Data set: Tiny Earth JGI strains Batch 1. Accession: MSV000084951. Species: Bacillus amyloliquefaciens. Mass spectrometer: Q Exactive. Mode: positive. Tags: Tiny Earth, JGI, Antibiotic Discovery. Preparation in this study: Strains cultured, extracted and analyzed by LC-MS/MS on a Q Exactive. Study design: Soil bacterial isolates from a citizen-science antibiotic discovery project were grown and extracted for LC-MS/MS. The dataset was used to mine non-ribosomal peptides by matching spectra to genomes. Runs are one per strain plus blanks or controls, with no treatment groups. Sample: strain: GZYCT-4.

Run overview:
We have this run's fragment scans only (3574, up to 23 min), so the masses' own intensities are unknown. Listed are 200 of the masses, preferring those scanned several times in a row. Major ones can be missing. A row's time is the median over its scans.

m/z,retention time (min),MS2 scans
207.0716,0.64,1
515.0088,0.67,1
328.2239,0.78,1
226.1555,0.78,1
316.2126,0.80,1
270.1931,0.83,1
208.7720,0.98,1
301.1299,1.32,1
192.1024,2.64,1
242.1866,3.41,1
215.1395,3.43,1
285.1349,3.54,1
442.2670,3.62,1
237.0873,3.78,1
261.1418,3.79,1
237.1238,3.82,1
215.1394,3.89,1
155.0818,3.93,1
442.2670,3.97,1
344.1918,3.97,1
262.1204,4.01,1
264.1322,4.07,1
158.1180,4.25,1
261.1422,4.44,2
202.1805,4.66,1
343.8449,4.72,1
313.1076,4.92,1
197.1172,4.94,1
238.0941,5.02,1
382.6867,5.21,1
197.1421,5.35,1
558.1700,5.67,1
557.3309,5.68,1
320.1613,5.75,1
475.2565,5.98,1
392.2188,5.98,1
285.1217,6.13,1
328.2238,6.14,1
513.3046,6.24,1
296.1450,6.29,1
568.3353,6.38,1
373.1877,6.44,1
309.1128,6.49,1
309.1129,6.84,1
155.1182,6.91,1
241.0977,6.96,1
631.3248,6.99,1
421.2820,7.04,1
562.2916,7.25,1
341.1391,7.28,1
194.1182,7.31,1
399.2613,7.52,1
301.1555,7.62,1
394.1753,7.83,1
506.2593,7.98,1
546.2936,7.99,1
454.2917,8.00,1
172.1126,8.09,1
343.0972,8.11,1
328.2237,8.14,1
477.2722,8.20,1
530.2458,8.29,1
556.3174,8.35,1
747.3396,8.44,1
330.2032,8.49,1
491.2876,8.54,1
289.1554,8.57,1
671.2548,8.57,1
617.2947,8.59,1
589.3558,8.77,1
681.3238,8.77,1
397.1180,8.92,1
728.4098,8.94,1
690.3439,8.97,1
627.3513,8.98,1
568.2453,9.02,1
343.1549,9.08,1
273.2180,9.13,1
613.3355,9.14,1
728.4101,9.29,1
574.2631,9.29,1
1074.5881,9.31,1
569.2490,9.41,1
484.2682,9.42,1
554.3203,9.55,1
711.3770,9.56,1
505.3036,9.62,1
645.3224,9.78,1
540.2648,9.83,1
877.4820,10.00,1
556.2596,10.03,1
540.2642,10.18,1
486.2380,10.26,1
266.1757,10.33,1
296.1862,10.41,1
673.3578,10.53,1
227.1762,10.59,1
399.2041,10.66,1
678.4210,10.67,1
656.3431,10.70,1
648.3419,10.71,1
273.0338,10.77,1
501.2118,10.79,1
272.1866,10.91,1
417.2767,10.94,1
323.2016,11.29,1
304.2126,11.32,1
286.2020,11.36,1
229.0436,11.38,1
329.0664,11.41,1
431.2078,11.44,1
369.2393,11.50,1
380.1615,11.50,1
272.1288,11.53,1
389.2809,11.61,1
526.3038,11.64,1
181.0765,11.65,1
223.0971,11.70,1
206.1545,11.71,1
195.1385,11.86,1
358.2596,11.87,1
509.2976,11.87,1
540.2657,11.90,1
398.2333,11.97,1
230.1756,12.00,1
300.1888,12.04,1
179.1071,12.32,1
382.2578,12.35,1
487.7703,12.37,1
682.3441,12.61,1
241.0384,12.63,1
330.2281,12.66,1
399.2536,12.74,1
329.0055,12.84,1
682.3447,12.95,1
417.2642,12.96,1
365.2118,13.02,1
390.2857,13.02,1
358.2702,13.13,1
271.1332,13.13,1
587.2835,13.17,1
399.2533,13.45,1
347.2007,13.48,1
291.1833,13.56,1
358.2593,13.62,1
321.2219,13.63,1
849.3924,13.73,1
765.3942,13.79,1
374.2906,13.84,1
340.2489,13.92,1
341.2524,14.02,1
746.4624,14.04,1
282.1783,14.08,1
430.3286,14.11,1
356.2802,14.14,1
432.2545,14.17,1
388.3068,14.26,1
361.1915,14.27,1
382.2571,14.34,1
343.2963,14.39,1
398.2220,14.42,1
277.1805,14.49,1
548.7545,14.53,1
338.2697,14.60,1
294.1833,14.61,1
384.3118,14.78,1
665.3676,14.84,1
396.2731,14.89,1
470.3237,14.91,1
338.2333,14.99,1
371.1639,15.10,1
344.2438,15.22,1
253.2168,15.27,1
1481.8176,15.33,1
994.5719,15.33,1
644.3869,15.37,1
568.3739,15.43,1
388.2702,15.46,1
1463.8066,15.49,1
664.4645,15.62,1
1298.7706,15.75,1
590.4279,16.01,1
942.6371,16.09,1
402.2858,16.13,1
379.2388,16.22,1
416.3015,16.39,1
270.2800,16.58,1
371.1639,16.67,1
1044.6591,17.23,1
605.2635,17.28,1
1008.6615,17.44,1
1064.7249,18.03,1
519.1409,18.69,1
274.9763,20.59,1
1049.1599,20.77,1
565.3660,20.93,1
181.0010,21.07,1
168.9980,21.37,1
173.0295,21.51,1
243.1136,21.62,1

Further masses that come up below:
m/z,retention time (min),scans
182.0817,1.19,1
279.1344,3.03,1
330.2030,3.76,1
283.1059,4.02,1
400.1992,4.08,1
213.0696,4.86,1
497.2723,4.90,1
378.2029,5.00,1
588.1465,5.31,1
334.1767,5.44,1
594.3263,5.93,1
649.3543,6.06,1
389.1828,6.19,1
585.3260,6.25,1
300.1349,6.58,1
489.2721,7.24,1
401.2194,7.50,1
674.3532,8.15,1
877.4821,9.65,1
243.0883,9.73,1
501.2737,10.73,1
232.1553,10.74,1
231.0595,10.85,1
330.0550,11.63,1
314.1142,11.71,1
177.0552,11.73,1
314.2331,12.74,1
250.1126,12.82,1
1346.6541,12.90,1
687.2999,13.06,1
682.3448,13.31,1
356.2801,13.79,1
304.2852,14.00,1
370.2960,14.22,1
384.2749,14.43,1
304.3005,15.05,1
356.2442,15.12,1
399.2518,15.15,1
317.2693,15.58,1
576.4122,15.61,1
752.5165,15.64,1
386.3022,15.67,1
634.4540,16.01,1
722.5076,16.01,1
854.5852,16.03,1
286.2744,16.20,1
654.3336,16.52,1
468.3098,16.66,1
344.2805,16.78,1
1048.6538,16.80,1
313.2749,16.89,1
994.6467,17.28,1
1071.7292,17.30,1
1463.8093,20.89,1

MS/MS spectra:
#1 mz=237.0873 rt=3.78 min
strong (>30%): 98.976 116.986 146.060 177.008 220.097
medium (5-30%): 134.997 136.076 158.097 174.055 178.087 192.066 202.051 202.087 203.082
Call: [M+H]+ of C11H12N2O4; probably Formylkynurenine, NC(CC(=O)c1ccccc1NC=O)C(=O)O or a near isomer. Much of the strong signal is not assigned to this ion.

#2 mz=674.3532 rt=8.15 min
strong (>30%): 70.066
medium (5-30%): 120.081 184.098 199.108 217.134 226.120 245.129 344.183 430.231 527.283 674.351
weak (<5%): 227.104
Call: [M+H]+ of C32H47N7O9; a weak lead is CC(C)C(NC(=O)C(CO)NC(=O)C(CCC(N)=O)NC(=O)C1CCCN1C(=O)C1CCCN1C(=O)C(N)Cc1ccccc1)C(=O)O or something close to it.
Assigned peaks:
- m/z 70.066 C4H8N+
- m/z 120.081 C8H10N+
- m/z 184.098 C9H14NO3+
- m/z 199.108 C9H15N2O3+
- m/z 217.134 C13H17N2O+
- m/z 226.120 C10H16N3O3+
- m/z 227.104 C10H15N2O4+
- m/z 245.129 C14H17N2O2+
- m/z 344.183 C15H26N3O6+
- m/z 430.231 C18H32N5O7+
- m/z 674.351 C32H48N7O9+ (precursor)

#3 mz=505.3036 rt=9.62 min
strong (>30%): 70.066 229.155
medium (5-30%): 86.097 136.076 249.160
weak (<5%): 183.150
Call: [M+H]+ of C26H40N4O6; a weak lead is CCC(C)C(NC(=O)C1CCCN1C(=O)C(NC(=O)C(N)Cc1ccc(O)cc1)C(C)CC)C(=O)O or something close to it.
Assigned peaks:
- m/z 70.066 C4H8N+
- m/z 86.097 C5H12N+
- m/z 136.076 C8H10NO+
- m/z 183.150 C10H19N2O+
- m/z 229.155 C11H21N2O3+
- m/z 249.160 C14H21N2O2+

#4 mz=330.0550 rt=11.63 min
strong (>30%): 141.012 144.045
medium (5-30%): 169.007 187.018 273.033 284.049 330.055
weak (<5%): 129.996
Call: Likely Indolokine A3, O=C(O)CNC(=O)c1csc(C(=O)c2c[nH]c3ccccc23)n1 (C15H11N3O4S, [M+H]+). Class: Carboxylic acids and derivatives.
Assigned peaks:
- m/z 129.996 C4H4NO2S+
- m/z 141.012 C5H5N2OS+
- m/z 144.045 C9H6NO+ from *C(=O)c1c[nH]c2ccccc12
- m/z 169.007 C6H5N2O2S+
- m/z 273.033 C13H9N2O3S+
- m/z 284.049 C14H10N3O2S+
- m/z 330.055 C15H12N3O4S+ (precursor)
Ranked candidates for C15H11N3O4S [M+H]+:
- Indolokine A3, O=C(O)CNC(=O)c1csc(C(=O)c2c[nH]c3ccccc23)n1, p=79%
- something else, p=21%

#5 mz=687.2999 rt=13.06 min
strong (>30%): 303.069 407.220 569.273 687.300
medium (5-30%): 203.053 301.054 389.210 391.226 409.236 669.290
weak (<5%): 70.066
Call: [M+Na]+ of C34H48O13; a weak lead is CC1CCCC=CC=CC(O)CC(O)CC=CC=CC(OC2OC(COC(=O)CCC(=O)O)C(O)C(O)C2O)CC=CC=CC(=O)O1 or something close to it.
Assigned peaks:
- m/z 203.053 C6H12NaO6+
- m/z 301.054 C10H14NaO9+
- m/z 303.069 C10H16NaO9+
- m/z 389.210 C24H30NaO3+
- m/z 391.226 C24H32NaO3+
- m/z 407.220 C24H32NaO4+
- m/z 409.236 C24H34NaO4+
- m/z 569.273 C30H42NaO9+
- m/z 669.290 C34H46NaO12+
- m/z 687.300 C34H48NaO13+ (precursor)
Ranked candidates for C34H48O13 [M+Na]+:
- CC1CCCC=CC=CC(O)CC(O)CC=CC=CC(OC2OC(COC(=O)CCC(=O)O)C(O)C(O)C2O)CC=CC=CC(=O)O1, p=26%
- Macrolactin W, CC1CCCC=CC=CC(O)CC(O)CC=CC=CC(OC(=O)CCC(=O)OC2OC(CO)C(O)C(O)C2O)CC=CC=CC(=O)O1, p=4%
- something else, p=70%

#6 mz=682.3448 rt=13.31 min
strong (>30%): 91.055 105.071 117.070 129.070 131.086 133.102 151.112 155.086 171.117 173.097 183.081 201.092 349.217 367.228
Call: [M+NH4]+ of C34H48O13; a weak lead is Macrolactin W, CC1CCCC=CC=CC(O)CC(O)CC=CC=CC(OC(=O)CCC(=O)OC2OC(CO)C(O)C(O)C2O)CC=CC=CC(=O)O1 or something close to it.
Assigned peaks:
- m/z 91.055 C7H7+
- m/z 105.071 C8H9+
- m/z 117.070 C9H9+
- m/z 129.070 C10H9+
- m/z 131.086 C10H11+
- m/z 133.102 C10H13+
- m/z 151.112 C10H15O+
- m/z 155.086 C12H11+
- m/z 171.117 C13H15+
- m/z 173.097 C12H13O+
- m/z 183.081 C13H11O+
- m/z 201.092 C13H13O2+
- m/z 349.217 C24H29O2+
- m/z 367.228 C24H31O3+
Ranked candidates for C34H48O13 [M+NH4]+:
- Macrolactin W, CC1CCCC=CC=CC(O)CC(O)CC=CC=CC(OC(=O)CCC(=O)OC2OC(CO)C(O)C(O)C2O)CC=CC=CC(=O)O1, p=18%
- CC1CCCC=CCCC(=O)CC(O)CC=CC=CC(OC2OC(COC(=O)CCC(=O)O)C(O)C(O)C2O)CC=CC=CC(=O)O1, p=10%
- something else, p=72%

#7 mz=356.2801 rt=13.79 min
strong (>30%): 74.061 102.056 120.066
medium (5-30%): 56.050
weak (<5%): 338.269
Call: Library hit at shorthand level: FA 16:1 amide of threonine | C20H37NO4 | [M+H]+. The spectrum does not separate it from FA 16:1 amide of homoserine. Class: N-acyl amide.
Assigned peaks:
- m/z 56.050 C3H6N+
- m/z 74.061 C3H8NO+
- m/z 102.056 C4H8NO2+
- m/z 120.066 C4H10NO3+
- m/z 338.269 C20H36NO3+

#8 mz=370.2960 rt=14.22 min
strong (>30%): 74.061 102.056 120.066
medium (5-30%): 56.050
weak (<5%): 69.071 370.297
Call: FA 17:1 amide of threonine, C21H39NO4, [M+H]+ (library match). Double-bond position and branching are not determined. Belongs to N-acyl amide.
Assigned peaks:
- m/z 56.050 C3H6N+
- m/z 69.071 C5H9+
- m/z 74.061 C3H8NO+
- m/z 102.056 C4H8NO2+
- m/z 120.066 C4H10NO3+
- m/z 370.297 C21H40NO4+ (precursor)

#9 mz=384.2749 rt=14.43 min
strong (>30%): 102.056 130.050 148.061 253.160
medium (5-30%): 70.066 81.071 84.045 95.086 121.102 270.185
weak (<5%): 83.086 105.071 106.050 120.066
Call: Likely the lipid FA 16:1 amide of glutamic acid (C21H37NO5, [M+H]+).
Assigned peaks:
- m/z 70.066 C4H8N+
- m/z 81.071 C6H9+
- m/z 83.086 C6H11+
- m/z 84.045 C4H6NO+
- m/z 95.086 C7H11+
- m/z 102.056 C4H8NO2+
- m/z 105.071 C8H9+
- m/z 106.050 C3H8NO3+
- m/z 120.066 C4H10NO3+
- m/z 121.102 C9H13+
- m/z 130.050 C5H8NO3+
- m/z 148.061 C5H10NO4+
- m/z 253.160 C18H21O+

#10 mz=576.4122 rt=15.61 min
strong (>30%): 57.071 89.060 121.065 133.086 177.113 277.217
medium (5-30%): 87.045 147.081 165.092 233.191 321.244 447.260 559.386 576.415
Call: [M+NH4]+ of C30H54O9; best candidate, uncertain: Anapoe-X-114, CC(C)(C)CC(C)(C)c1ccc(OCCOCCOCCOCCOCCOCCOCCOCCO)cc1.
Assigned peaks:
- m/z 57.071 C4H9+
- m/z 87.045 C4H7O2+
- m/z 89.060 C4H9O2+
- m/z 121.065 C8H9O+
- m/z 133.086 C6H13O3+
- m/z 147.081 C10H11O+
- m/z 165.092 C10H13O2+
- m/z 177.113 C8H17O4+
- m/z 233.191 C16H25O+
- m/z 277.217 C18H29O2+
- m/z 447.260 C22H39O9+
- m/z 559.386 C30H55O9+
- m/z 576.415 C30H58NO9+ (precursor)
Ranked candidates for C30H54O9 [M+NH4]+:
- Anapoe-X-114, CC(C)(C)CC(C)(C)c1ccc(OCCOCCOCCOCCOCCOCCOCCOCCO)cc1, p=53%
- CCCCCCCCc1ccc(OCCOCCOCCOCCOCCOCCOCCOCCO)cc1, p=11%
- something else, p=36%

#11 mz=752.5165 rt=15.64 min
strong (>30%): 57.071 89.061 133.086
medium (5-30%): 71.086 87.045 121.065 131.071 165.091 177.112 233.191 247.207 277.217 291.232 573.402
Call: Likely CC(C)(C)CC(C)(C)c1ccc(OCCOCCOCCOCCOCCOCCOCCOCCOCCOCCOCCOCCO)cc1 (C38H70O13, [M+NH4]+). Class: Benzene and substituted derivatives.
Assigned peaks:
- m/z 57.071 C4H9+ from *C(C)(C)C
- m/z 71.086 C5H11+ from *CC(C)(C)C
- m/z 87.045 C4H7O2+
- m/z 89.061 C4H9O2+ from *CCOCCO
- m/z 121.065 C8H9O+
- m/z 131.071 C6H11O3+
- m/z 133.086 C6H13O3+ from *CCOCCOCCO
- m/z 165.091 C10H13O2+
- m/z 177.112 C8H17O4+ from *CCOCCOCCOCCO
- m/z 233.191 C16H25O+ from *CCOc1ccc(C(C)(C)CC(C)(C)C)cc1
- m/z 247.207 C17H27O+
- m/z 277.217 C18H29O2+ from *CCOCCOc1ccc(C(C)(C)CC(C)(C)C)cc1
- m/z 291.232 C19H31O2+
- m/z 573.402 C31H57O9+
Ranked candidates for C38H70O13 [M+NH4]+:
- CC(C)(C)CC(C)(C)c1ccc(OCCOCCOCCOCCOCCOCCOCCOCCOCCOCCOCCOCCO)cc1, p=72%
- CCCCCCCCc1ccc(OCCOCCOCCOCCOCCOCCOCCOCCOCCOCCOCCOCCO)cc1, p=4%
- something else, p=24%

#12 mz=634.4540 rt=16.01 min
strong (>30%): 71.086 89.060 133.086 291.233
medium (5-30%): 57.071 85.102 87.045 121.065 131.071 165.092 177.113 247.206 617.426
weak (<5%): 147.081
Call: Putatively Nonoxynol-9 (C33H60O10, [M+NH4]+): CCCCCCCCCc1ccc(OCCOCCOCCOCCOCCOCCOCCOCCOCCO)cc1 No standard was run, so an isomer is possible.
Assigned peaks:
- m/z 57.071 C4H9+ from *CCCC
- m/z 71.086 C5H11+ from *CCCCC
- m/z 85.102 C6H13+ from *CCCCCC
- m/z 87.045 C4H7O2+
- m/z 89.060 C4H9O2+ from *CCOCCO
- m/z 121.065 C8H9O+
- m/z 131.071 C6H11O3+
- m/z 133.086 C6H13O3+ from *CCOCCOCCO
- m/z 147.081 C10H11O+
- m/z 165.092 C10H13O2+
- m/z 177.113 C8H17O4+ from *CCOCCOCCOCCO
- m/z 247.206 C17H27O+ from *CCOc1ccc(CCCCCCCCC)cc1
- m/z 291.233 C19H31O2+ from *CCOCCOc1ccc(CCCCCCCCC)cc1
- m/z 617.426 C33H61O10+

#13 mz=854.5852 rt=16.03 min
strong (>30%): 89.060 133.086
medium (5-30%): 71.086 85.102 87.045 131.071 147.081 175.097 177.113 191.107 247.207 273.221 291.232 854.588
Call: [M+NH4]+ of C43H80O15; a weak lead is CCCCCCCCCc1ccc(OCCOCCOCCOCCOCCOCCOCCOCCOCCOCCOCCOCCOCCOCCO)cc1 or something close to it.
Assigned peaks:
- m/z 71.086 C5H11+
- m/z 85.102 C6H13+
- m/z 87.045 C4H7O2+
- m/z 89.060 C4H9O2+
- m/z 131.071 C6H11O3+
- m/z 133.086 C6H13O3+
- m/z 147.081 C10H11O+
- m/z 175.097 C8H15O4+
- m/z 177.113 C8H17O4+
- m/z 191.107 C12H15O2+
- m/z 247.207 C17H27O+
- m/z 291.232 C19H31O2+
- m/z 854.588 C43H84NO15+ (precursor)
Ranked candidates for C43H80O15 [M+NH4]+:
- CCCCCCCCCc1ccc(OCCOCCOCCOCCOCCOCCOCCOCCOCCOCCOCCOCCOCCOCCO)cc1, p=33%
- CCC(C)CCC(CC)c1ccc(OCCOCCOCCOCCOCCOCCOCCOCCOCCOCCOCCOCCOCCOCCO)cc1, p=6%
- CCCCCCC(C)(C)c1ccc(OCCOCCOCCOCCOCCOCCOCCOCCOCCOCCOCCOCCOCCOCCO)cc1, p=4%
- something else, p=57%

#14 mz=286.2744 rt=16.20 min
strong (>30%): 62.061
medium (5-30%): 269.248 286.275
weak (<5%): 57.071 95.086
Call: [M+H]+, C17H35NO2, CCCCCCCCCCCCCCC(=O)NCCO, Pentadecanoyl Ethanolamide [level 2] In shorthand, NAE 15:0. The spectrum does not place double bonds or branches. Compound class: Organonitrogen compounds.
Assigned peaks:
- m/z 57.071 C4H9+
- m/z 62.061 C2H8NO+
- m/z 95.086 C7H11+
- m/z 269.248 C17H33O2+
- m/z 286.275 C17H36NO2+ (precursor)

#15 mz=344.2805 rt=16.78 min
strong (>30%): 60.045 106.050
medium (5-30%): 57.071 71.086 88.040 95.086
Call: [M+H]+, C19H37NO4, CCCCCCCCCCCCCCCC(=O)NC(CO)C(=O)O, Ser-C16:0 [level 2] Chain, branch and double-bond positions are not determined.
Assigned peaks:
- m/z 57.071 C4H9+
- m/z 60.045 C2H6NO+
- m/z 71.086 C5H11+
- m/z 88.040 C3H6NO2+
- m/z 95.086 C7H11+
- m/z 106.050 C3H8NO3+

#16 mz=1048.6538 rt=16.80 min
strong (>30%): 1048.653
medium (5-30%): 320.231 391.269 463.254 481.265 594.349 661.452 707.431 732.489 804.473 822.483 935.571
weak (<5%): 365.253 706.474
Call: [M+Na]+ of C51H91N7O14; a weak lead is CC(C)CCCCCCCC(O)CC(=O)NC(CCC(=O)O)C(=O)NC(CC(C)C)C(=O)NC(CC(C)C)C(=O)NC(C(=O)NC(CC(=O)O)C(=O)NC(CC(C)C)C(=O)NC(CC(C)C)C(=O)O)C(C)C or something close to it.
Assigned peaks:
- m/z 320.231 C13H30N5O4+
- m/z 365.253 C17H34N4NaO3+
- m/z 1048.653 C51H91N7NaO14+ (precursor)

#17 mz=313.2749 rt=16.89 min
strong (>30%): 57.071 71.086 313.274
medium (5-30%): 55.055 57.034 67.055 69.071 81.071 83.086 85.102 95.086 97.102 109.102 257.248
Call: Likely the lipid MG 16:0 (C19H38O4, [M+H-H2O]+).
Assigned peaks:
- m/z 55.055 C4H7+
- m/z 57.034 C3H5O+
- m/z 57.071 C4H9+
- m/z 67.055 C5H7+
- m/z 69.071 C5H9+
- m/z 71.086 C5H11+
- m/z 81.071 C6H9+
- m/z 83.086 C6H11+
- m/z 85.102 C6H13+
- m/z 95.086 C7H11+
- m/z 97.102 C7H13+
- m/z 109.102 C8H13+
- m/z 257.248 C16H33O2+
- m/z 313.274 C19H37O3+ (precursor)

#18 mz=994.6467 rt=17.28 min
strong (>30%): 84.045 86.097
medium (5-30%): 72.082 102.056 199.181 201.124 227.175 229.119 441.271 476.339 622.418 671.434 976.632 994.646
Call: [M+H]+ of C50H87N7O13; a weak lead is CC(C)CCCCCCCC1CC(=O)NC(CCC(=O)O)C(=O)NC(CC(C)C)C(=O)NC(CC(C)C)C(=O)NC(C(C)C)C(=O)NC(CC(=O)O)C(=O)NC(CC(C)C)C(=O)NC(C(C)C)C(=O)O1 or something close to it. Class: Peptidomimetics.
Assigned peaks:
- m/z 72.082 C4H10N+
- m/z 84.045 C4H6NO+
- m/z 86.097 C5H12N+
- m/z 102.056 C4H8NO2+
- m/z 199.181 C11H23N2O+
- m/z 201.124 C9H17N2O3+
- m/z 229.119 C10H17N2O4+
- m/z 441.271 C20H41O10+
- m/z 671.434 C31H63N2O13+
- m/z 994.646 C50H88N7O13+ (precursor)
Ranked candidates for C50H87N7O13 [M+H]+:
- CC(C)CCCCCCCC1CC(=O)NC(CCC(=O)O)C(=O)NC(CC(C)C)C(=O)NC(CC(C)C)C(=O)NC(C(C)C)C(=O)NC(CC(=O)O)C(=O)NC(CC(C)C)C(=O)NC(C(C)C)C(=O)O1, p=12%
- CCC(C)CCCCCCC1CC(=O)NC(CCC(=O)O)C(=O)NC(CC(C)C)C(=O)NC(CC(C)C)C(=O)NC(C(C)C)C(=O)NC(CC(=O)O)C(=O)NC(CC(C)C)C(=O)NC(C(C)C)C(=O)O1, p=4%
- something else, p=84%

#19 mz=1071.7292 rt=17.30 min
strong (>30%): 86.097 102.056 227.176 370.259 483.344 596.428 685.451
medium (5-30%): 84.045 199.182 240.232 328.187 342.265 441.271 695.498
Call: [M+NH4]+ of C53H95N7O14; a weak lead is CCC(C)CCCCCCCCC(O)CC(=O)NC(CCC(=O)O)C(=O)NC(CC(C)C)C(=O)NC(CC(C)C)C(=O)NC(C(=O)NC(CC(=O)O)C(=O)NC(CC(C)C)C(=O)NC(CC(C)C)C(=O)O)C(C)C or something close to it. Class: Carboxylic acids and derivatives.
Assigned peaks:
- m/z 84.045 C4H6NO+
- m/z 86.097 C5H12N+
- m/z 102.056 C4H8NO2+
- m/z 199.182 C11H23N2O+
- m/z 227.176 C12H23N2O2+
- m/z 240.232 C15H30NO+
- m/z 328.187 C15H26N3O5+
- m/z 342.265 C19H36NO4+
- m/z 370.259 C18H34N4O4+•
- m/z 441.271 C20H41O10+
- m/z 483.344 C26H47N2O6+
- m/z 596.428 C32H58N3O7+
Ranked candidates for C53H95N7O14 [M+NH4]+:
- CCC(C)CCCCCCCCC(O)CC(=O)NC(CCC(=O)O)C(=O)NC(CC(C)C)C(=O)NC(CC(C)C)C(=O)NC(C(=O)NC(CC(=O)O)C(=O)NC(CC(C)C)C(=O)NC(CC(C)C)C(=O)O)C(C)C, p=20%
- CC(C)CCCCCCCCCC(O)CC(=O)NC(CCC(=O)O)C(=O)NC(CC(C)C)C(=O)NC(CC(C)C)C(=O)NC(C(=O)NC(CC(=O)O)C(=O)NC(CC(C)C)C(=O)NC(CC(C)C)C(=O)O)C(C)C, p=10%
- Gageostatin B, CCC(C)CC(C)CCCCCC(O)CC(=O)NC(CCC(=O)O)C(=O)NC(CC(C)C)C(=O)NC(CC(C)C)C(=O)NC(C(=O)NC(CC(=O)O)C(=O)NC(CC(C)C)C(=O)NC(CC(C)C)C(=O)O)C(C)C, p=5%
- something else, p=65%

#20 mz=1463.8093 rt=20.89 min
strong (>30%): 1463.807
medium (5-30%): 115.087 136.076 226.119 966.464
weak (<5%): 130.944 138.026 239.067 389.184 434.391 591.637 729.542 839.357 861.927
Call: [M+H]+ of C72H110N12O20; a weak lead is Plipistatin, CCCCCCCCCCCCCC(O)CC(=O)NC(CCC(=O)O)C(=O)NC(CCCN)C(=O)NC1Cc2ccc(cc2)OC(=O)C(C(C)CC)NC(=O)C(Cc2ccc(O)cc2)NC(=O)C(CCC(N)=O)NC(=O)C2CCCN2C(=O)C(C)NC(=O)C(CCC(=O)O)NC(=O)C(C(C)O)NC1=O or something close to it.
Assigned peaks:
- m/z 115.087 C5H11N2O+
- m/z 136.076 C8H10NO+
- m/z 226.119 C10H16N3O3+
- m/z 239.067 C10H11N2O5+
- m/z 1463.807 C72H111N12O20+ (precursor)

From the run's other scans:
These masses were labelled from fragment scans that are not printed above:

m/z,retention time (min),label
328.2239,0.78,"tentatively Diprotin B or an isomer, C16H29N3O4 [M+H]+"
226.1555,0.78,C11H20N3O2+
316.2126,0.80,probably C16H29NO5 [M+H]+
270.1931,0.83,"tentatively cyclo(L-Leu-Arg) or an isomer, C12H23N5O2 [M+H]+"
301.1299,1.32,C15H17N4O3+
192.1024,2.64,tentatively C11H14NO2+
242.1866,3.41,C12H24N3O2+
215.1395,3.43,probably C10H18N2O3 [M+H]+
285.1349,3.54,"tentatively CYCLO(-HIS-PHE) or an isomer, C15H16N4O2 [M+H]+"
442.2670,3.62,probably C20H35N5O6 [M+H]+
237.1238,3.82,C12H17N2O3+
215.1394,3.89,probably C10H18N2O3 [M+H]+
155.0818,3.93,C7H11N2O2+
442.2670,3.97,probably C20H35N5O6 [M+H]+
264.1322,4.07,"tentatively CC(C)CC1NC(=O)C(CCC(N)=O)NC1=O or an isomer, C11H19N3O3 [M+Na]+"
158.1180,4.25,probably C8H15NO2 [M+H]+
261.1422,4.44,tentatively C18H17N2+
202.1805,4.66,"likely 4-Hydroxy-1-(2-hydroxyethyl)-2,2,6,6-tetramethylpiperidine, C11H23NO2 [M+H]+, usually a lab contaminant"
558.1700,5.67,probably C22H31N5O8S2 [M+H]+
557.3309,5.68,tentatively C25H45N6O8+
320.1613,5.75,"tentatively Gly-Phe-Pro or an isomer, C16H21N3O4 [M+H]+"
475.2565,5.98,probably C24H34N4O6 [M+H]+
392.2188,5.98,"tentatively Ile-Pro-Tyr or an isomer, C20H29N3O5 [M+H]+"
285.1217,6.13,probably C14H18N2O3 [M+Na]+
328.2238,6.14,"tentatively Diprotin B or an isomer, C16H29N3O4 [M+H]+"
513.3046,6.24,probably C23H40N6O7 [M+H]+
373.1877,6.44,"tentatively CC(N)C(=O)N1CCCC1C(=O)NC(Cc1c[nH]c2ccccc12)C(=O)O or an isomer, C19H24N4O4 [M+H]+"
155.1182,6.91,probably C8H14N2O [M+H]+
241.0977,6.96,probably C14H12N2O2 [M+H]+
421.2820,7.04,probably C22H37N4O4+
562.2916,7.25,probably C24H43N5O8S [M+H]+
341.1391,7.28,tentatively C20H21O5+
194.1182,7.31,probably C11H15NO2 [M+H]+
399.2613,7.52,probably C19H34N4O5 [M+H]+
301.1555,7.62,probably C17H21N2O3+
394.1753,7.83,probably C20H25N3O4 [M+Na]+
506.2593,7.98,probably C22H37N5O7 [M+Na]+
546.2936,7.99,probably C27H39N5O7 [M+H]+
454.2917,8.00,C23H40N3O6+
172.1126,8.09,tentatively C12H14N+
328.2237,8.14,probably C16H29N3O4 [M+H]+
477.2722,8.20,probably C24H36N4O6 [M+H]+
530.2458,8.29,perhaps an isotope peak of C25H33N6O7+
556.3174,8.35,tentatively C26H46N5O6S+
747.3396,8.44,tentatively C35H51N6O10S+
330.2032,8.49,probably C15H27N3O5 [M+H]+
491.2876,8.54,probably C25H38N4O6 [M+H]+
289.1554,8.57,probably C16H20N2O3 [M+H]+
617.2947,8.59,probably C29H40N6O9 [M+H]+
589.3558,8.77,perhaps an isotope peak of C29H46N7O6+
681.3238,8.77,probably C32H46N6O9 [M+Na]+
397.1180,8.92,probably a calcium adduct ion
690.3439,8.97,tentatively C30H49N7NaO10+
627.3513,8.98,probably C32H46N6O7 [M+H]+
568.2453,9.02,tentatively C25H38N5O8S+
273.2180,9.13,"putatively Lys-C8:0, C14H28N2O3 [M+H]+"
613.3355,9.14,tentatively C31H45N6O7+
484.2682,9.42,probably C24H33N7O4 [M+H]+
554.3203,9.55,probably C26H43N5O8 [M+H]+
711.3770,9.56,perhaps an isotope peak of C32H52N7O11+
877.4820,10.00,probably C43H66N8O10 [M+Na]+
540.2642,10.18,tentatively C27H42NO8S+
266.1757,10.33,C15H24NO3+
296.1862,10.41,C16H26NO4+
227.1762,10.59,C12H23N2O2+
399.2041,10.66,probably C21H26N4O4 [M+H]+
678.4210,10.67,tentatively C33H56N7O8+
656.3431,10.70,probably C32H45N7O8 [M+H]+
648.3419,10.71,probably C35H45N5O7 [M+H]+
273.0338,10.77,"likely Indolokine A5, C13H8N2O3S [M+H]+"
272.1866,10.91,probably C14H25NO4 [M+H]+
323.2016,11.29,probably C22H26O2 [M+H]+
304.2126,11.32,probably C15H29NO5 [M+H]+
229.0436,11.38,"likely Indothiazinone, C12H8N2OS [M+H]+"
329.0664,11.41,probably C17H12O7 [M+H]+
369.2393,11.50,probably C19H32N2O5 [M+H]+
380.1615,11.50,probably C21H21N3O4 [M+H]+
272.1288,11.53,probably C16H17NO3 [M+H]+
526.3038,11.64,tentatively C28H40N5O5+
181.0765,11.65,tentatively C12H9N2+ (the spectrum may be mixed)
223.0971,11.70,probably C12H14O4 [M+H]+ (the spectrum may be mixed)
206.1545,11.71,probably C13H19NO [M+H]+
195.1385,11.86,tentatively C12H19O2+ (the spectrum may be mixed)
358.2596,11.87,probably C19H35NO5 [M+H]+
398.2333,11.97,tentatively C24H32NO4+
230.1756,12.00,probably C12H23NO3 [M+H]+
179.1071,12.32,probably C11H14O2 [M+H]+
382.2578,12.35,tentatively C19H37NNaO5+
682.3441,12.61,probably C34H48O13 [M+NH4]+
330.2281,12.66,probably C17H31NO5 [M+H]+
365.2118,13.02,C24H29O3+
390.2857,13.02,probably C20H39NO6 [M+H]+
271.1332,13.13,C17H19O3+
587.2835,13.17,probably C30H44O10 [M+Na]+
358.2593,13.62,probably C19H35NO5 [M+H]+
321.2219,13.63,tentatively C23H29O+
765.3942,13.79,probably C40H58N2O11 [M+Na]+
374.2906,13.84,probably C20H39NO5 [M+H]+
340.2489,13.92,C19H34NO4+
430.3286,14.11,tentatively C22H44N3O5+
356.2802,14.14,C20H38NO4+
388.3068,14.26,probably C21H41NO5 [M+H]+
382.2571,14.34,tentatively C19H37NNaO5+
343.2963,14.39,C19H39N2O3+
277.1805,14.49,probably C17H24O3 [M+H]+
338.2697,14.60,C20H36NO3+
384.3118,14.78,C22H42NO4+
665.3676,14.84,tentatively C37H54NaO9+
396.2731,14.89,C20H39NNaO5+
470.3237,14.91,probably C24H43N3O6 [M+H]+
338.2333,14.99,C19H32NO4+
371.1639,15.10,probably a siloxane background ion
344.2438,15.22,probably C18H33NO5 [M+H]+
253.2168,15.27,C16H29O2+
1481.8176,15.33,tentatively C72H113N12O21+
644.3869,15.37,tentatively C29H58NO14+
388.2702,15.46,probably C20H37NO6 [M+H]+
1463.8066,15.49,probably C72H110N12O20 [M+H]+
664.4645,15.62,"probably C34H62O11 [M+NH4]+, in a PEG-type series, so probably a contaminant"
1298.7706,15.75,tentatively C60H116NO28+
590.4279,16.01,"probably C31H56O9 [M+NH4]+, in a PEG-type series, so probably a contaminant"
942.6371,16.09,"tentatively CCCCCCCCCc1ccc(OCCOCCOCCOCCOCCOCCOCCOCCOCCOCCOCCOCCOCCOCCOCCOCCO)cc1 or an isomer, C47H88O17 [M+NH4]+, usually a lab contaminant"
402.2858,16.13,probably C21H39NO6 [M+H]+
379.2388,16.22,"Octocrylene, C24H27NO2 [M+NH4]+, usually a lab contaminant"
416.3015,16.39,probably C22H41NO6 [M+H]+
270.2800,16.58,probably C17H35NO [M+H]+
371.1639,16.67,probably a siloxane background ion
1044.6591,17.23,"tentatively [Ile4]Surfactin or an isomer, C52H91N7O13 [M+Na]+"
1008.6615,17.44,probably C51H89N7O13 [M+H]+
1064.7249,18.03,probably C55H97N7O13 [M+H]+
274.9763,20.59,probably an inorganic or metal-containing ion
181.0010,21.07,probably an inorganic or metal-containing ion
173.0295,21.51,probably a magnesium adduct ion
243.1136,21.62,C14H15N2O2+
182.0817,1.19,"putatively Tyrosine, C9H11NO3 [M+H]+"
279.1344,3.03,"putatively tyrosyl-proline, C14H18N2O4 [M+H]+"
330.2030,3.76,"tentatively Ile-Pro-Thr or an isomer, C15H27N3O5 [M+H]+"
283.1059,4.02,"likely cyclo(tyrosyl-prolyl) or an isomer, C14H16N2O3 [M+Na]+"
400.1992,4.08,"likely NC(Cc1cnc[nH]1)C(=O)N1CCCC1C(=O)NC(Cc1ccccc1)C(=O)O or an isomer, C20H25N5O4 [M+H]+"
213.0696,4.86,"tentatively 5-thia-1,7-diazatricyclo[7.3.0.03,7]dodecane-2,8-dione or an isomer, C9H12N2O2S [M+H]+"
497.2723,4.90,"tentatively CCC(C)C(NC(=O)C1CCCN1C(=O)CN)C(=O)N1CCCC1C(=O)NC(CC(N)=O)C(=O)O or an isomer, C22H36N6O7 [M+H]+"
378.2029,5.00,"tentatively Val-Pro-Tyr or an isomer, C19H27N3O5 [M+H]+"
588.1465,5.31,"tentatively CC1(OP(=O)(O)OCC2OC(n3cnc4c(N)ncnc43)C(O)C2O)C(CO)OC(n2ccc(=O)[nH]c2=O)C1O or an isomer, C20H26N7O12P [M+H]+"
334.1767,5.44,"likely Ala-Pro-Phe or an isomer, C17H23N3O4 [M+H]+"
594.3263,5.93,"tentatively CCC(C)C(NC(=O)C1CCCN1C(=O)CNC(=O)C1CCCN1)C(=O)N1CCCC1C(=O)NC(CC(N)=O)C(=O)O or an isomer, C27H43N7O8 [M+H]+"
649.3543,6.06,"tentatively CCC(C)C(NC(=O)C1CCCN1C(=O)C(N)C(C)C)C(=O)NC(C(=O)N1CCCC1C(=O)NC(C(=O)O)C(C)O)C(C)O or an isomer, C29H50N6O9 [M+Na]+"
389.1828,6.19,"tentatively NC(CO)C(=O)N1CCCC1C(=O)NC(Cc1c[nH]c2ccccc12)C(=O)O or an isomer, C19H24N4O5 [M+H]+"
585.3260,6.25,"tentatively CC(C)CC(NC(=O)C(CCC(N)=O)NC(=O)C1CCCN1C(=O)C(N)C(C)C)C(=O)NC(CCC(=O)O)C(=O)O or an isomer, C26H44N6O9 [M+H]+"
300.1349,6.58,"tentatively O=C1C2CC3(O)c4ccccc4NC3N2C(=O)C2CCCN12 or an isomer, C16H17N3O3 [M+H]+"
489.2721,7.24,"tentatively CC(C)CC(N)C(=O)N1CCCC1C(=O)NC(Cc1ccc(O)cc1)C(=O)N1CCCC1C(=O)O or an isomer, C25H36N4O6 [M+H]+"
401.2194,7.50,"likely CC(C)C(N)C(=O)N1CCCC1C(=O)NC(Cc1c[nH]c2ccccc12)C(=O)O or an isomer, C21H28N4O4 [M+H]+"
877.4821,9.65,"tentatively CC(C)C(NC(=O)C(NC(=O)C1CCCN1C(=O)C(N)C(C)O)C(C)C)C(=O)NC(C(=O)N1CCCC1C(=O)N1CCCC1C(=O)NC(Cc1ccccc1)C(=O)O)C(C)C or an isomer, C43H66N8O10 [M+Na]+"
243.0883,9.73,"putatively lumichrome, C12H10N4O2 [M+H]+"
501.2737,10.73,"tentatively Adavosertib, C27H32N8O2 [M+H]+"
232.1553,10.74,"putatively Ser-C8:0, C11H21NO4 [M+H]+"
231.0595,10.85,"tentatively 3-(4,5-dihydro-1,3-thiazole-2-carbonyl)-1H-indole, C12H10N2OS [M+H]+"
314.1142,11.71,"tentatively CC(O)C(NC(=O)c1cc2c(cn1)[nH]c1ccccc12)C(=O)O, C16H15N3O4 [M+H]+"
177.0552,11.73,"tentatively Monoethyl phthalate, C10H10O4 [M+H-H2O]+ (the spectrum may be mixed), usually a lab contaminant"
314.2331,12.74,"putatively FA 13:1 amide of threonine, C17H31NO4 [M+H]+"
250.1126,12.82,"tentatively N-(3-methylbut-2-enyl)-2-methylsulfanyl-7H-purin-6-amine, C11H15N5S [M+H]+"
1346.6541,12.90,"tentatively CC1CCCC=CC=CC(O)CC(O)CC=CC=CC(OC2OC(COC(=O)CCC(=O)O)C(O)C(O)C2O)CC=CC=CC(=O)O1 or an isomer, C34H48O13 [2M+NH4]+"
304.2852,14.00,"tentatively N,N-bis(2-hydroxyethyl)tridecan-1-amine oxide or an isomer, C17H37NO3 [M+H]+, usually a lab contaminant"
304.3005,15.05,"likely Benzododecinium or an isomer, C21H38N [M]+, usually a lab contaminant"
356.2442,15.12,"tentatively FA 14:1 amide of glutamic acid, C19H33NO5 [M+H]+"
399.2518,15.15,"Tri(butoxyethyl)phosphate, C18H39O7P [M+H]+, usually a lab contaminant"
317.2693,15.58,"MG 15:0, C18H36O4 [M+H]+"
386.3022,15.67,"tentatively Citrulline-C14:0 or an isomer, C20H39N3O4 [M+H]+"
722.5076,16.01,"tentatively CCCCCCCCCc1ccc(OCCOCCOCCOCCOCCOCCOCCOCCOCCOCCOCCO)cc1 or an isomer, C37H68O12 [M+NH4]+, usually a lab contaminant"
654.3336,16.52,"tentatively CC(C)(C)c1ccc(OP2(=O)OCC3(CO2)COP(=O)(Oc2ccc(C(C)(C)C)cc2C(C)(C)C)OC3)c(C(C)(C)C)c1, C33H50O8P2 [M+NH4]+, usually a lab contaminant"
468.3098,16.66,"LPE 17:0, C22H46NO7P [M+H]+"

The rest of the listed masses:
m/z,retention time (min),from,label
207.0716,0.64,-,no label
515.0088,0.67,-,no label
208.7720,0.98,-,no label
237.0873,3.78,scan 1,"likely Formylkynurenine or an isomer, C11H12N2O4 [M+H]+ (the spectrum may be mixed)"
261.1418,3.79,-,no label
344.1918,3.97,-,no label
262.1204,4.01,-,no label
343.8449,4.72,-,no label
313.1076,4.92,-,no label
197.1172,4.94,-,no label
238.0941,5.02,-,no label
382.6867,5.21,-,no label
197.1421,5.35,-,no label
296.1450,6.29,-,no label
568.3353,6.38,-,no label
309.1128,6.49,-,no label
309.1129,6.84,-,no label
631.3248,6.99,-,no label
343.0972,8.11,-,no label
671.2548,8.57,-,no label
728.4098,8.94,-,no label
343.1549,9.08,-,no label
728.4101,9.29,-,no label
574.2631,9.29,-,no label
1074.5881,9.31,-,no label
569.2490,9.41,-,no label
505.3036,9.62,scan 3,"tentatively CCC(C)C(NC(=O)C1CCCN1C(=O)C(NC(=O)C(N)Cc1ccc(O)cc1)C(C)CC)C(=O)O or an isomer, C26H40N4O6 [M+H]+"
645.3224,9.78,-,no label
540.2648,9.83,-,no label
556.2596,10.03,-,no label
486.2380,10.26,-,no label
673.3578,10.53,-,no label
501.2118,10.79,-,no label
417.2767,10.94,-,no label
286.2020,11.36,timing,probably [M+H-H2O]+ of the molecule that gives 304.2126 (C15H29NO5)
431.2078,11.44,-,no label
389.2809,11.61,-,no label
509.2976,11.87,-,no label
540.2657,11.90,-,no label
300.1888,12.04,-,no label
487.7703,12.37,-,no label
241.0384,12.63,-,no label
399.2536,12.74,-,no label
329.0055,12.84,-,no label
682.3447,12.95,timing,probably [M+NH4]+ of the molecule that gives 1346.6541 (C34H48O13)
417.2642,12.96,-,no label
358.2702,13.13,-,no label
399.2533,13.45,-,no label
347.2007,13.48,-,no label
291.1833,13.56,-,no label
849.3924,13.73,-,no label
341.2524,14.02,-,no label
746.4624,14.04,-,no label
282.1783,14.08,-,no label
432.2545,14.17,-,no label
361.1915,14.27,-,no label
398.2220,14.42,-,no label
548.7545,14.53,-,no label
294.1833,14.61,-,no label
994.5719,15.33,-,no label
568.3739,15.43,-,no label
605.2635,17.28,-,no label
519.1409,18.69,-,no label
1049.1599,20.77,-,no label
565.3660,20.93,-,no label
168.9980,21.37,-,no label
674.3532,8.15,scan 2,"tentatively CC(C)C(NC(=O)C(CO)NC(=O)C(CCC(N)=O)NC(=O)C1CCCN1C(=O)C1CCCN1C(=O)C(N)Cc1ccccc1)C(=O)O or an isomer, C32H47N7O9 [M+H]+"
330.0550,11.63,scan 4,"likely Indolokine A3, C15H11N3O4S [M+H]+"
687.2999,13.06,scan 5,"tentatively CC1CCCC=CC=CC(O)CC(O)CC=CC=CC(OC2OC(COC(=O)CCC(=O)O)C(O)C(O)C2O)CC=CC=CC(=O)O1 or an isomer, C34H48O13 [M+Na]+"
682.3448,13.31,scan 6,"tentatively Macrolactin W or an isomer, C34H48O13 [M+NH4]+"
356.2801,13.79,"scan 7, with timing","putatively FA 16:1 amide of threonine or an isomer, C20H37NO4 [M+H]+, though it may just be [M+H-H2O]+ of the molecule that gives 374.2906 (C20H39NO5)"
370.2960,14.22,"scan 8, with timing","putatively FA 17:1 amide of threonine, C21H39NO4 [M+H]+, though it may just be [M+H-H2O]+ of the molecule that gives 388.3068 (C21H41NO5)"
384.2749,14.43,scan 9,"likely FA 16:1 amide of glutamic acid, C21H37NO5 [M+H]+"
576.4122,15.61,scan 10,"tentatively Anapoe-X-114, C30H54O9 [M+NH4]+, usually a lab contaminant"
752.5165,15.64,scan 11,"likely CC(C)(C)CC(C)(C)c1ccc(OCCOCCOCCOCCOCCOCCOCCOCCOCCOCCOCCOCCO)cc1, C38H70O13 [M+NH4]+, usually a lab contaminant"
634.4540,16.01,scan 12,"putatively Nonoxynol-9, C33H60O10 [M+NH4]+, usually a lab contaminant"
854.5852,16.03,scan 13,"tentatively CCCCCCCCCc1ccc(OCCOCCOCCOCCOCCOCCOCCOCCOCCOCCOCCOCCOCCOCCO)cc1 or an isomer, C43H80O15 [M+NH4]+, usually a lab contaminant"
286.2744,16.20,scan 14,"putatively Pentadecanoyl Ethanolamide or an isomer, C17H35NO2 [M+H]+"
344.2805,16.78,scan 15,"putatively Ser-C16:0 or an isomer, C19H37NO4 [M+H]+"
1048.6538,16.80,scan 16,"tentatively CC(C)CCCCCCCC(O)CC(=O)NC(CCC(=O)O)C(=O)NC(CC(C)C)C(=O)NC(CC(C)C)C(=O)NC(C(=O)NC(CC(=O)O)C(=O)NC(CC(C)C)C(=O)NC(CC(C)C)C(=O)O)C(C)C or an isomer, C51H91N7O14 [M+Na]+"
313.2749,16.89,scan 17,"likely MG 16:0, C19H38O4 [M+H-H2O]+"
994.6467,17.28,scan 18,"tentatively CC(C)CCCCCCCC1CC(=O)NC(CCC(=O)O)C(=O)NC(CC(C)C)C(=O)NC(CC(C)C)C(=O)NC(C(C)C)C(=O)NC(CC(=O)O)C(=O)NC(CC(C)C)C(=O)NC(C(C)C)C(=O)O1 or an isomer, C50H87N7O13 [M+H]+"
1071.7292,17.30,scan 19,"tentatively CCC(C)CCCCCCCCC(O)CC(=O)NC(CCC(=O)O)C(=O)NC(CC(C)C)C(=O)NC(CC(C)C)C(=O)NC(C(=O)NC(CC(=O)O)C(=O)NC(CC(C)C)C(=O)NC(CC(C)C)C(=O)O)C(C)C or an isomer, C53H95N7O14 [M+NH4]+"
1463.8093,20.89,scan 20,"tentatively Plipistatin or an isomer, C72H110N12O20 [M+H]+"

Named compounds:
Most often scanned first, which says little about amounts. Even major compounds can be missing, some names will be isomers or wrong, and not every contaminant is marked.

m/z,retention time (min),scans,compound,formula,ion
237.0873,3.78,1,likely Formylkynurenine or an isomer (the spectrum may be mixed),C11H12N2O4,[M+H]+
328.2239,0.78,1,tentatively Diprotin B or an isomer,C16H29N3O4,[M+H]+
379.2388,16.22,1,"Octocrylene, usually a lab contaminant",C24H27NO2,[M+NH4]+
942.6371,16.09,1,"tentatively CCCCCCCCCc1ccc(OCCOCCOCCOCCOCCOCCOCCOCCOCCOCCOCCOCCOCCOCCOCCOCCO)cc1 or an isomer, usually a lab contaminant",C47H88O17,[M+NH4]+
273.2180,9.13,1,putatively Lys-C8:0,C14H28N2O3,[M+H]+
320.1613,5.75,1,tentatively Gly-Phe-Pro or an isomer,C16H21N3O4,[M+H]+
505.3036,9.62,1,tentatively CCC(C)C(NC(=O)C1CCCN1C(=O)C(NC(=O)C(N)Cc1ccc(O)cc1)C(C)CC)C(=O)O or an isomer,C26H40N4O6,[M+H]+
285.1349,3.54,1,tentatively CYCLO(-HIS-PHE) or an isomer,C15H16N4O2,[M+H]+
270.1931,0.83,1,tentatively cyclo(L-Leu-Arg) or an isomer,C12H23N5O2,[M+H]+
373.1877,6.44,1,tentatively CC(N)C(=O)N1CCCC1C(=O)NC(Cc1c[nH]c2ccccc12)C(=O)O or an isomer,C19H24N4O4,[M+H]+
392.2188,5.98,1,tentatively Ile-Pro-Tyr or an isomer,C20H29N3O5,[M+H]+
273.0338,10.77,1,likely Indolokine A5,C13H8N2O3S,[M+H]+
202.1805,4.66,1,"likely 4-Hydroxy-1-(2-hydroxyethyl)-2,2,6,6-tetramethylpiperidine, usually a lab contaminant",C11H23NO2,[M+H]+
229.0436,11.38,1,likely Indothiazinone,C12H8N2OS,[M+H]+
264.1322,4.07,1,tentatively CC(C)CC1NC(=O)C(CCC(N)=O)NC1=O or an isomer,C11H19N3O3,[M+Na]+
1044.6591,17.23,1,tentatively [Ile4]Surfactin or an isomer,C52H91N7O13,[M+Na]+
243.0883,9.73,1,putatively lumichrome,C12H10N4O2,[M+H]+
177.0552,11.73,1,"tentatively Monoethyl phthalate (the spectrum may be mixed), usually a lab contaminant",C10H10O4,[M+H-H2O]+
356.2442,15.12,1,tentatively FA 14:1 amide of glutamic acid,C19H33NO5,[M+H]+
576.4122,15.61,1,"tentatively Anapoe-X-114, usually a lab contaminant",C30H54O9,[M+NH4]+
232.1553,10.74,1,putatively Ser-C8:0,C11H21NO4,[M+H]+
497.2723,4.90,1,tentatively CCC(C)C(NC(=O)C1CCCN1C(=O)CN)C(=O)N1CCCC1C(=O)NC(CC(N)=O)C(=O)O or an isomer,C22H36N6O7,[M+H]+
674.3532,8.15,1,tentatively CC(C)C(NC(=O)C(CO)NC(=O)C(CCC(N)=O)NC(=O)C1CCCN1C(=O)C1CCCN1C(=O)C(N)Cc1ccccc1)C(=O)O or an isomer,C32H47N7O9,[M+H]+
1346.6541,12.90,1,tentatively CC1CCCC=CC=CC(O)CC(O)CC=CC=CC(OC2OC(COC(=O)CCC(=O)O)C(O)C(O)C2O)CC=CC=CC(=O)O1 or an isomer,C34H48O13,[2M+NH4]+
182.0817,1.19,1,putatively Tyrosine,C9H11NO3,[M+H]+
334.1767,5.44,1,likely Ala-Pro-Phe or an isomer,C17H23N3O4,[M+H]+
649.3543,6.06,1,tentatively CCC(C)C(NC(=O)C1CCCN1C(=O)C(N)C(C)C)C(=O)NC(C(=O)N1CCCC1C(=O)NC(C(=O)O)C(C)O)C(C)O or an isomer,C29H50N6O9,[M+Na]+
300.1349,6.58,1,tentatively O=C1C2CC3(O)c4ccccc4NC3N2C(=O)C2CCCN12 or an isomer,C16H17N3O3,[M+H]+
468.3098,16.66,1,LPE 17:0,C22H46NO7P,[M+H]+
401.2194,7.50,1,likely CC(C)C(N)C(=O)N1CCCC1C(=O)NC(Cc1c[nH]c2ccccc12)C(=O)O or an isomer,C21H28N4O4,[M+H]+
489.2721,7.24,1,tentatively CC(C)CC(N)C(=O)N1CCCC1C(=O)NC(Cc1ccc(O)cc1)C(=O)N1CCCC1C(=O)O or an isomer,C25H36N4O6,[M+H]+
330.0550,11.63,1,likely Indolokine A3,C15H11N3O4S,[M+H]+
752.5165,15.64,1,"likely CC(C)(C)CC(C)(C)c1ccc(OCCOCCOCCOCCOCCOCCOCCOCCOCCOCCOCCOCCO)cc1, usually a lab contaminant",C38H70O13,[M+NH4]+
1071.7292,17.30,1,tentatively CCC(C)CCCCCCCCC(O)CC(=O)NC(CCC(=O)O)C(=O)NC(CC(C)C)C(=O)NC(CC(C)C)C(=O)NC(C(=O)NC(CC(=O)O)C(=O)NC(CC(C)C)C(=O)NC(CC(C)C)C(=O)O)C(C)C or an isomer,C53H95N7O14,[M+NH4]+
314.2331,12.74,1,putatively FA 13:1 amide of threonine,C17H31NO4,[M+H]+
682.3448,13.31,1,tentatively Macrolactin W or an isomer,C34H48O13,[M+NH4]+
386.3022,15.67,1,tentatively Citrulline-C14:0 or an isomer,C20H39N3O4,[M+H]+
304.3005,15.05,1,"likely Benzododecinium or an isomer, usually a lab contaminant",C21H38N,[M]+
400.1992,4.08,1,likely NC(Cc1cnc[nH]1)C(=O)N1CCCC1C(=O)NC(Cc1ccccc1)C(=O)O or an isomer,C20H25N5O4,[M+H]+
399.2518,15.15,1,"Tri(butoxyethyl)phosphate, usually a lab contaminant",C18H39O7P,[M+H]+
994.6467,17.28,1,tentatively CC(C)CCCCCCCC1CC(=O)NC(CCC(=O)O)C(=O)NC(CC(C)C)C(=O)NC(CC(C)C)C(=O)NC(C(C)C)C(=O)NC(CC(=O)O)C(=O)NC(CC(C)C)C(=O)NC(C(C)C)C(=O)O1 or an isomer,C50H87N7O13,[M+H]+
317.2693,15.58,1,MG 15:0,C18H36O4,[M+H]+
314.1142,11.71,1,tentatively CC(O)C(NC(=O)c1cc2c(cn1)[nH]c1ccccc12)C(=O)O,C16H15N3O4,[M+H]+
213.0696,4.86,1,"tentatively 5-thia-1,7-diazatricyclo[7.3.0.03,7]dodecane-2,8-dione or an isomer",C9H12N2O2S,[M+H]+
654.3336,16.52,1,"tentatively CC(C)(C)c1ccc(OP2(=O)OCC3(CO2)COP(=O)(Oc2ccc(C(C)(C)C)cc2C(C)(C)C)OC3)c(C(C)(C)C)c1, usually a lab contaminant",C33H50O8P2,[M+NH4]+
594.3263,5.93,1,tentatively CCC(C)C(NC(=O)C1CCCN1C(=O)CNC(=O)C1CCCN1)C(=O)N1CCCC1C(=O)NC(CC(N)=O)C(=O)O or an isomer,C27H43N7O8,[M+H]+
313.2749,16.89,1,likely MG 16:0,C19H38O4,[M+H-H2O]+
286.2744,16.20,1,putatively Pentadecanoyl Ethanolamide or an isomer,C17H35NO2,[M+H]+
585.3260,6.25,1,tentatively CC(C)CC(NC(=O)C(CCC(N)=O)NC(=O)C1CCCN1C(=O)C(N)C(C)C)C(=O)NC(CCC(=O)O)C(=O)O or an isomer,C26H44N6O9,[M+H]+
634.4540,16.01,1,"putatively Nonoxynol-9, usually a lab contaminant",C33H60O10,[M+NH4]+
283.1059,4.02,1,likely cyclo(tyrosyl-prolyl) or an isomer,C14H16N2O3,[M+Na]+
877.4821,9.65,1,tentatively CC(C)C(NC(=O)C(NC(=O)C1CCCN1C(=O)C(N)C(C)O)C(C)C)C(=O)NC(C(=O)N1CCCC1C(=O)N1CCCC1C(=O)NC(Cc1ccccc1)C(=O)O)C(C)C or an isomer,C43H66N8O10,[M+Na]+
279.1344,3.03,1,putatively tyrosyl-proline,C14H18N2O4,[M+H]+
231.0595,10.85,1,"tentatively 3-(4,5-dihydro-1,3-thiazole-2-carbonyl)-1H-indole",C12H10N2OS,[M+H]+
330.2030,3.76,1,tentatively Ile-Pro-Thr or an isomer,C15H27N3O5,[M+H]+
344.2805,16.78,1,putatively Ser-C16:0 or an isomer,C19H37NO4,[M+H]+
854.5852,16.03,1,"tentatively CCCCCCCCCc1ccc(OCCOCCOCCOCCOCCOCCOCCOCCOCCOCCOCCOCCOCCOCCO)cc1 or an isomer, usually a lab contaminant",C43H80O15,[M+NH4]+
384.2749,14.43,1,likely FA 16:1 amide of glutamic acid,C21H37NO5,[M+H]+
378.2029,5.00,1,tentatively Val-Pro-Tyr or an isomer,C19H27N3O5,[M+H]+
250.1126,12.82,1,tentatively N-(3-methylbut-2-enyl)-2-methylsulfanyl-7H-purin-6-amine,C11H15N5S,[M+H]+
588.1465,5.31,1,tentatively CC1(OP(=O)(O)OCC2OC(n3cnc4c(N)ncnc43)C(O)C2O)C(CO)OC(n2ccc(=O)[nH]c2=O)C1O or an isomer,C20H26N7O12P,[M+H]+
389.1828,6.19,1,tentatively NC(CO)C(=O)N1CCCC1C(=O)NC(Cc1c[nH]c2ccccc12)C(=O)O or an isomer,C19H24N4O5,[M+H]+
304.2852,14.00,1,"tentatively N,N-bis(2-hydroxyethyl)tridecan-1-amine oxide or an isomer, usually a lab contaminant",C17H37NO3,[M+H]+
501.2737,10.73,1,tentatively Adavosertib,C27H32N8O2,[M+H]+
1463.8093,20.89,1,tentatively Plipistatin or an isomer,C72H110N12O20,[M+H]+
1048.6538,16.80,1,tentatively CC(C)CCCCCCCC(O)CC(=O)NC(CCC(=O)O)C(=O)NC(CC(C)C)C(=O)NC(CC(C)C)C(=O)NC(C(=O)NC(CC(=O)O)C(=O)NC(CC(C)C)C(=O)NC(CC(C)C)C(=O)O)C(C)C or an isomer,C51H91N7O14,[M+Na]+
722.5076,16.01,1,"tentatively CCCCCCCCCc1ccc(OCCOCCOCCOCCOCCOCCOCCOCCOCCOCCOCCO)cc1 or an isomer, usually a lab contaminant",C37H68O12,[M+NH4]+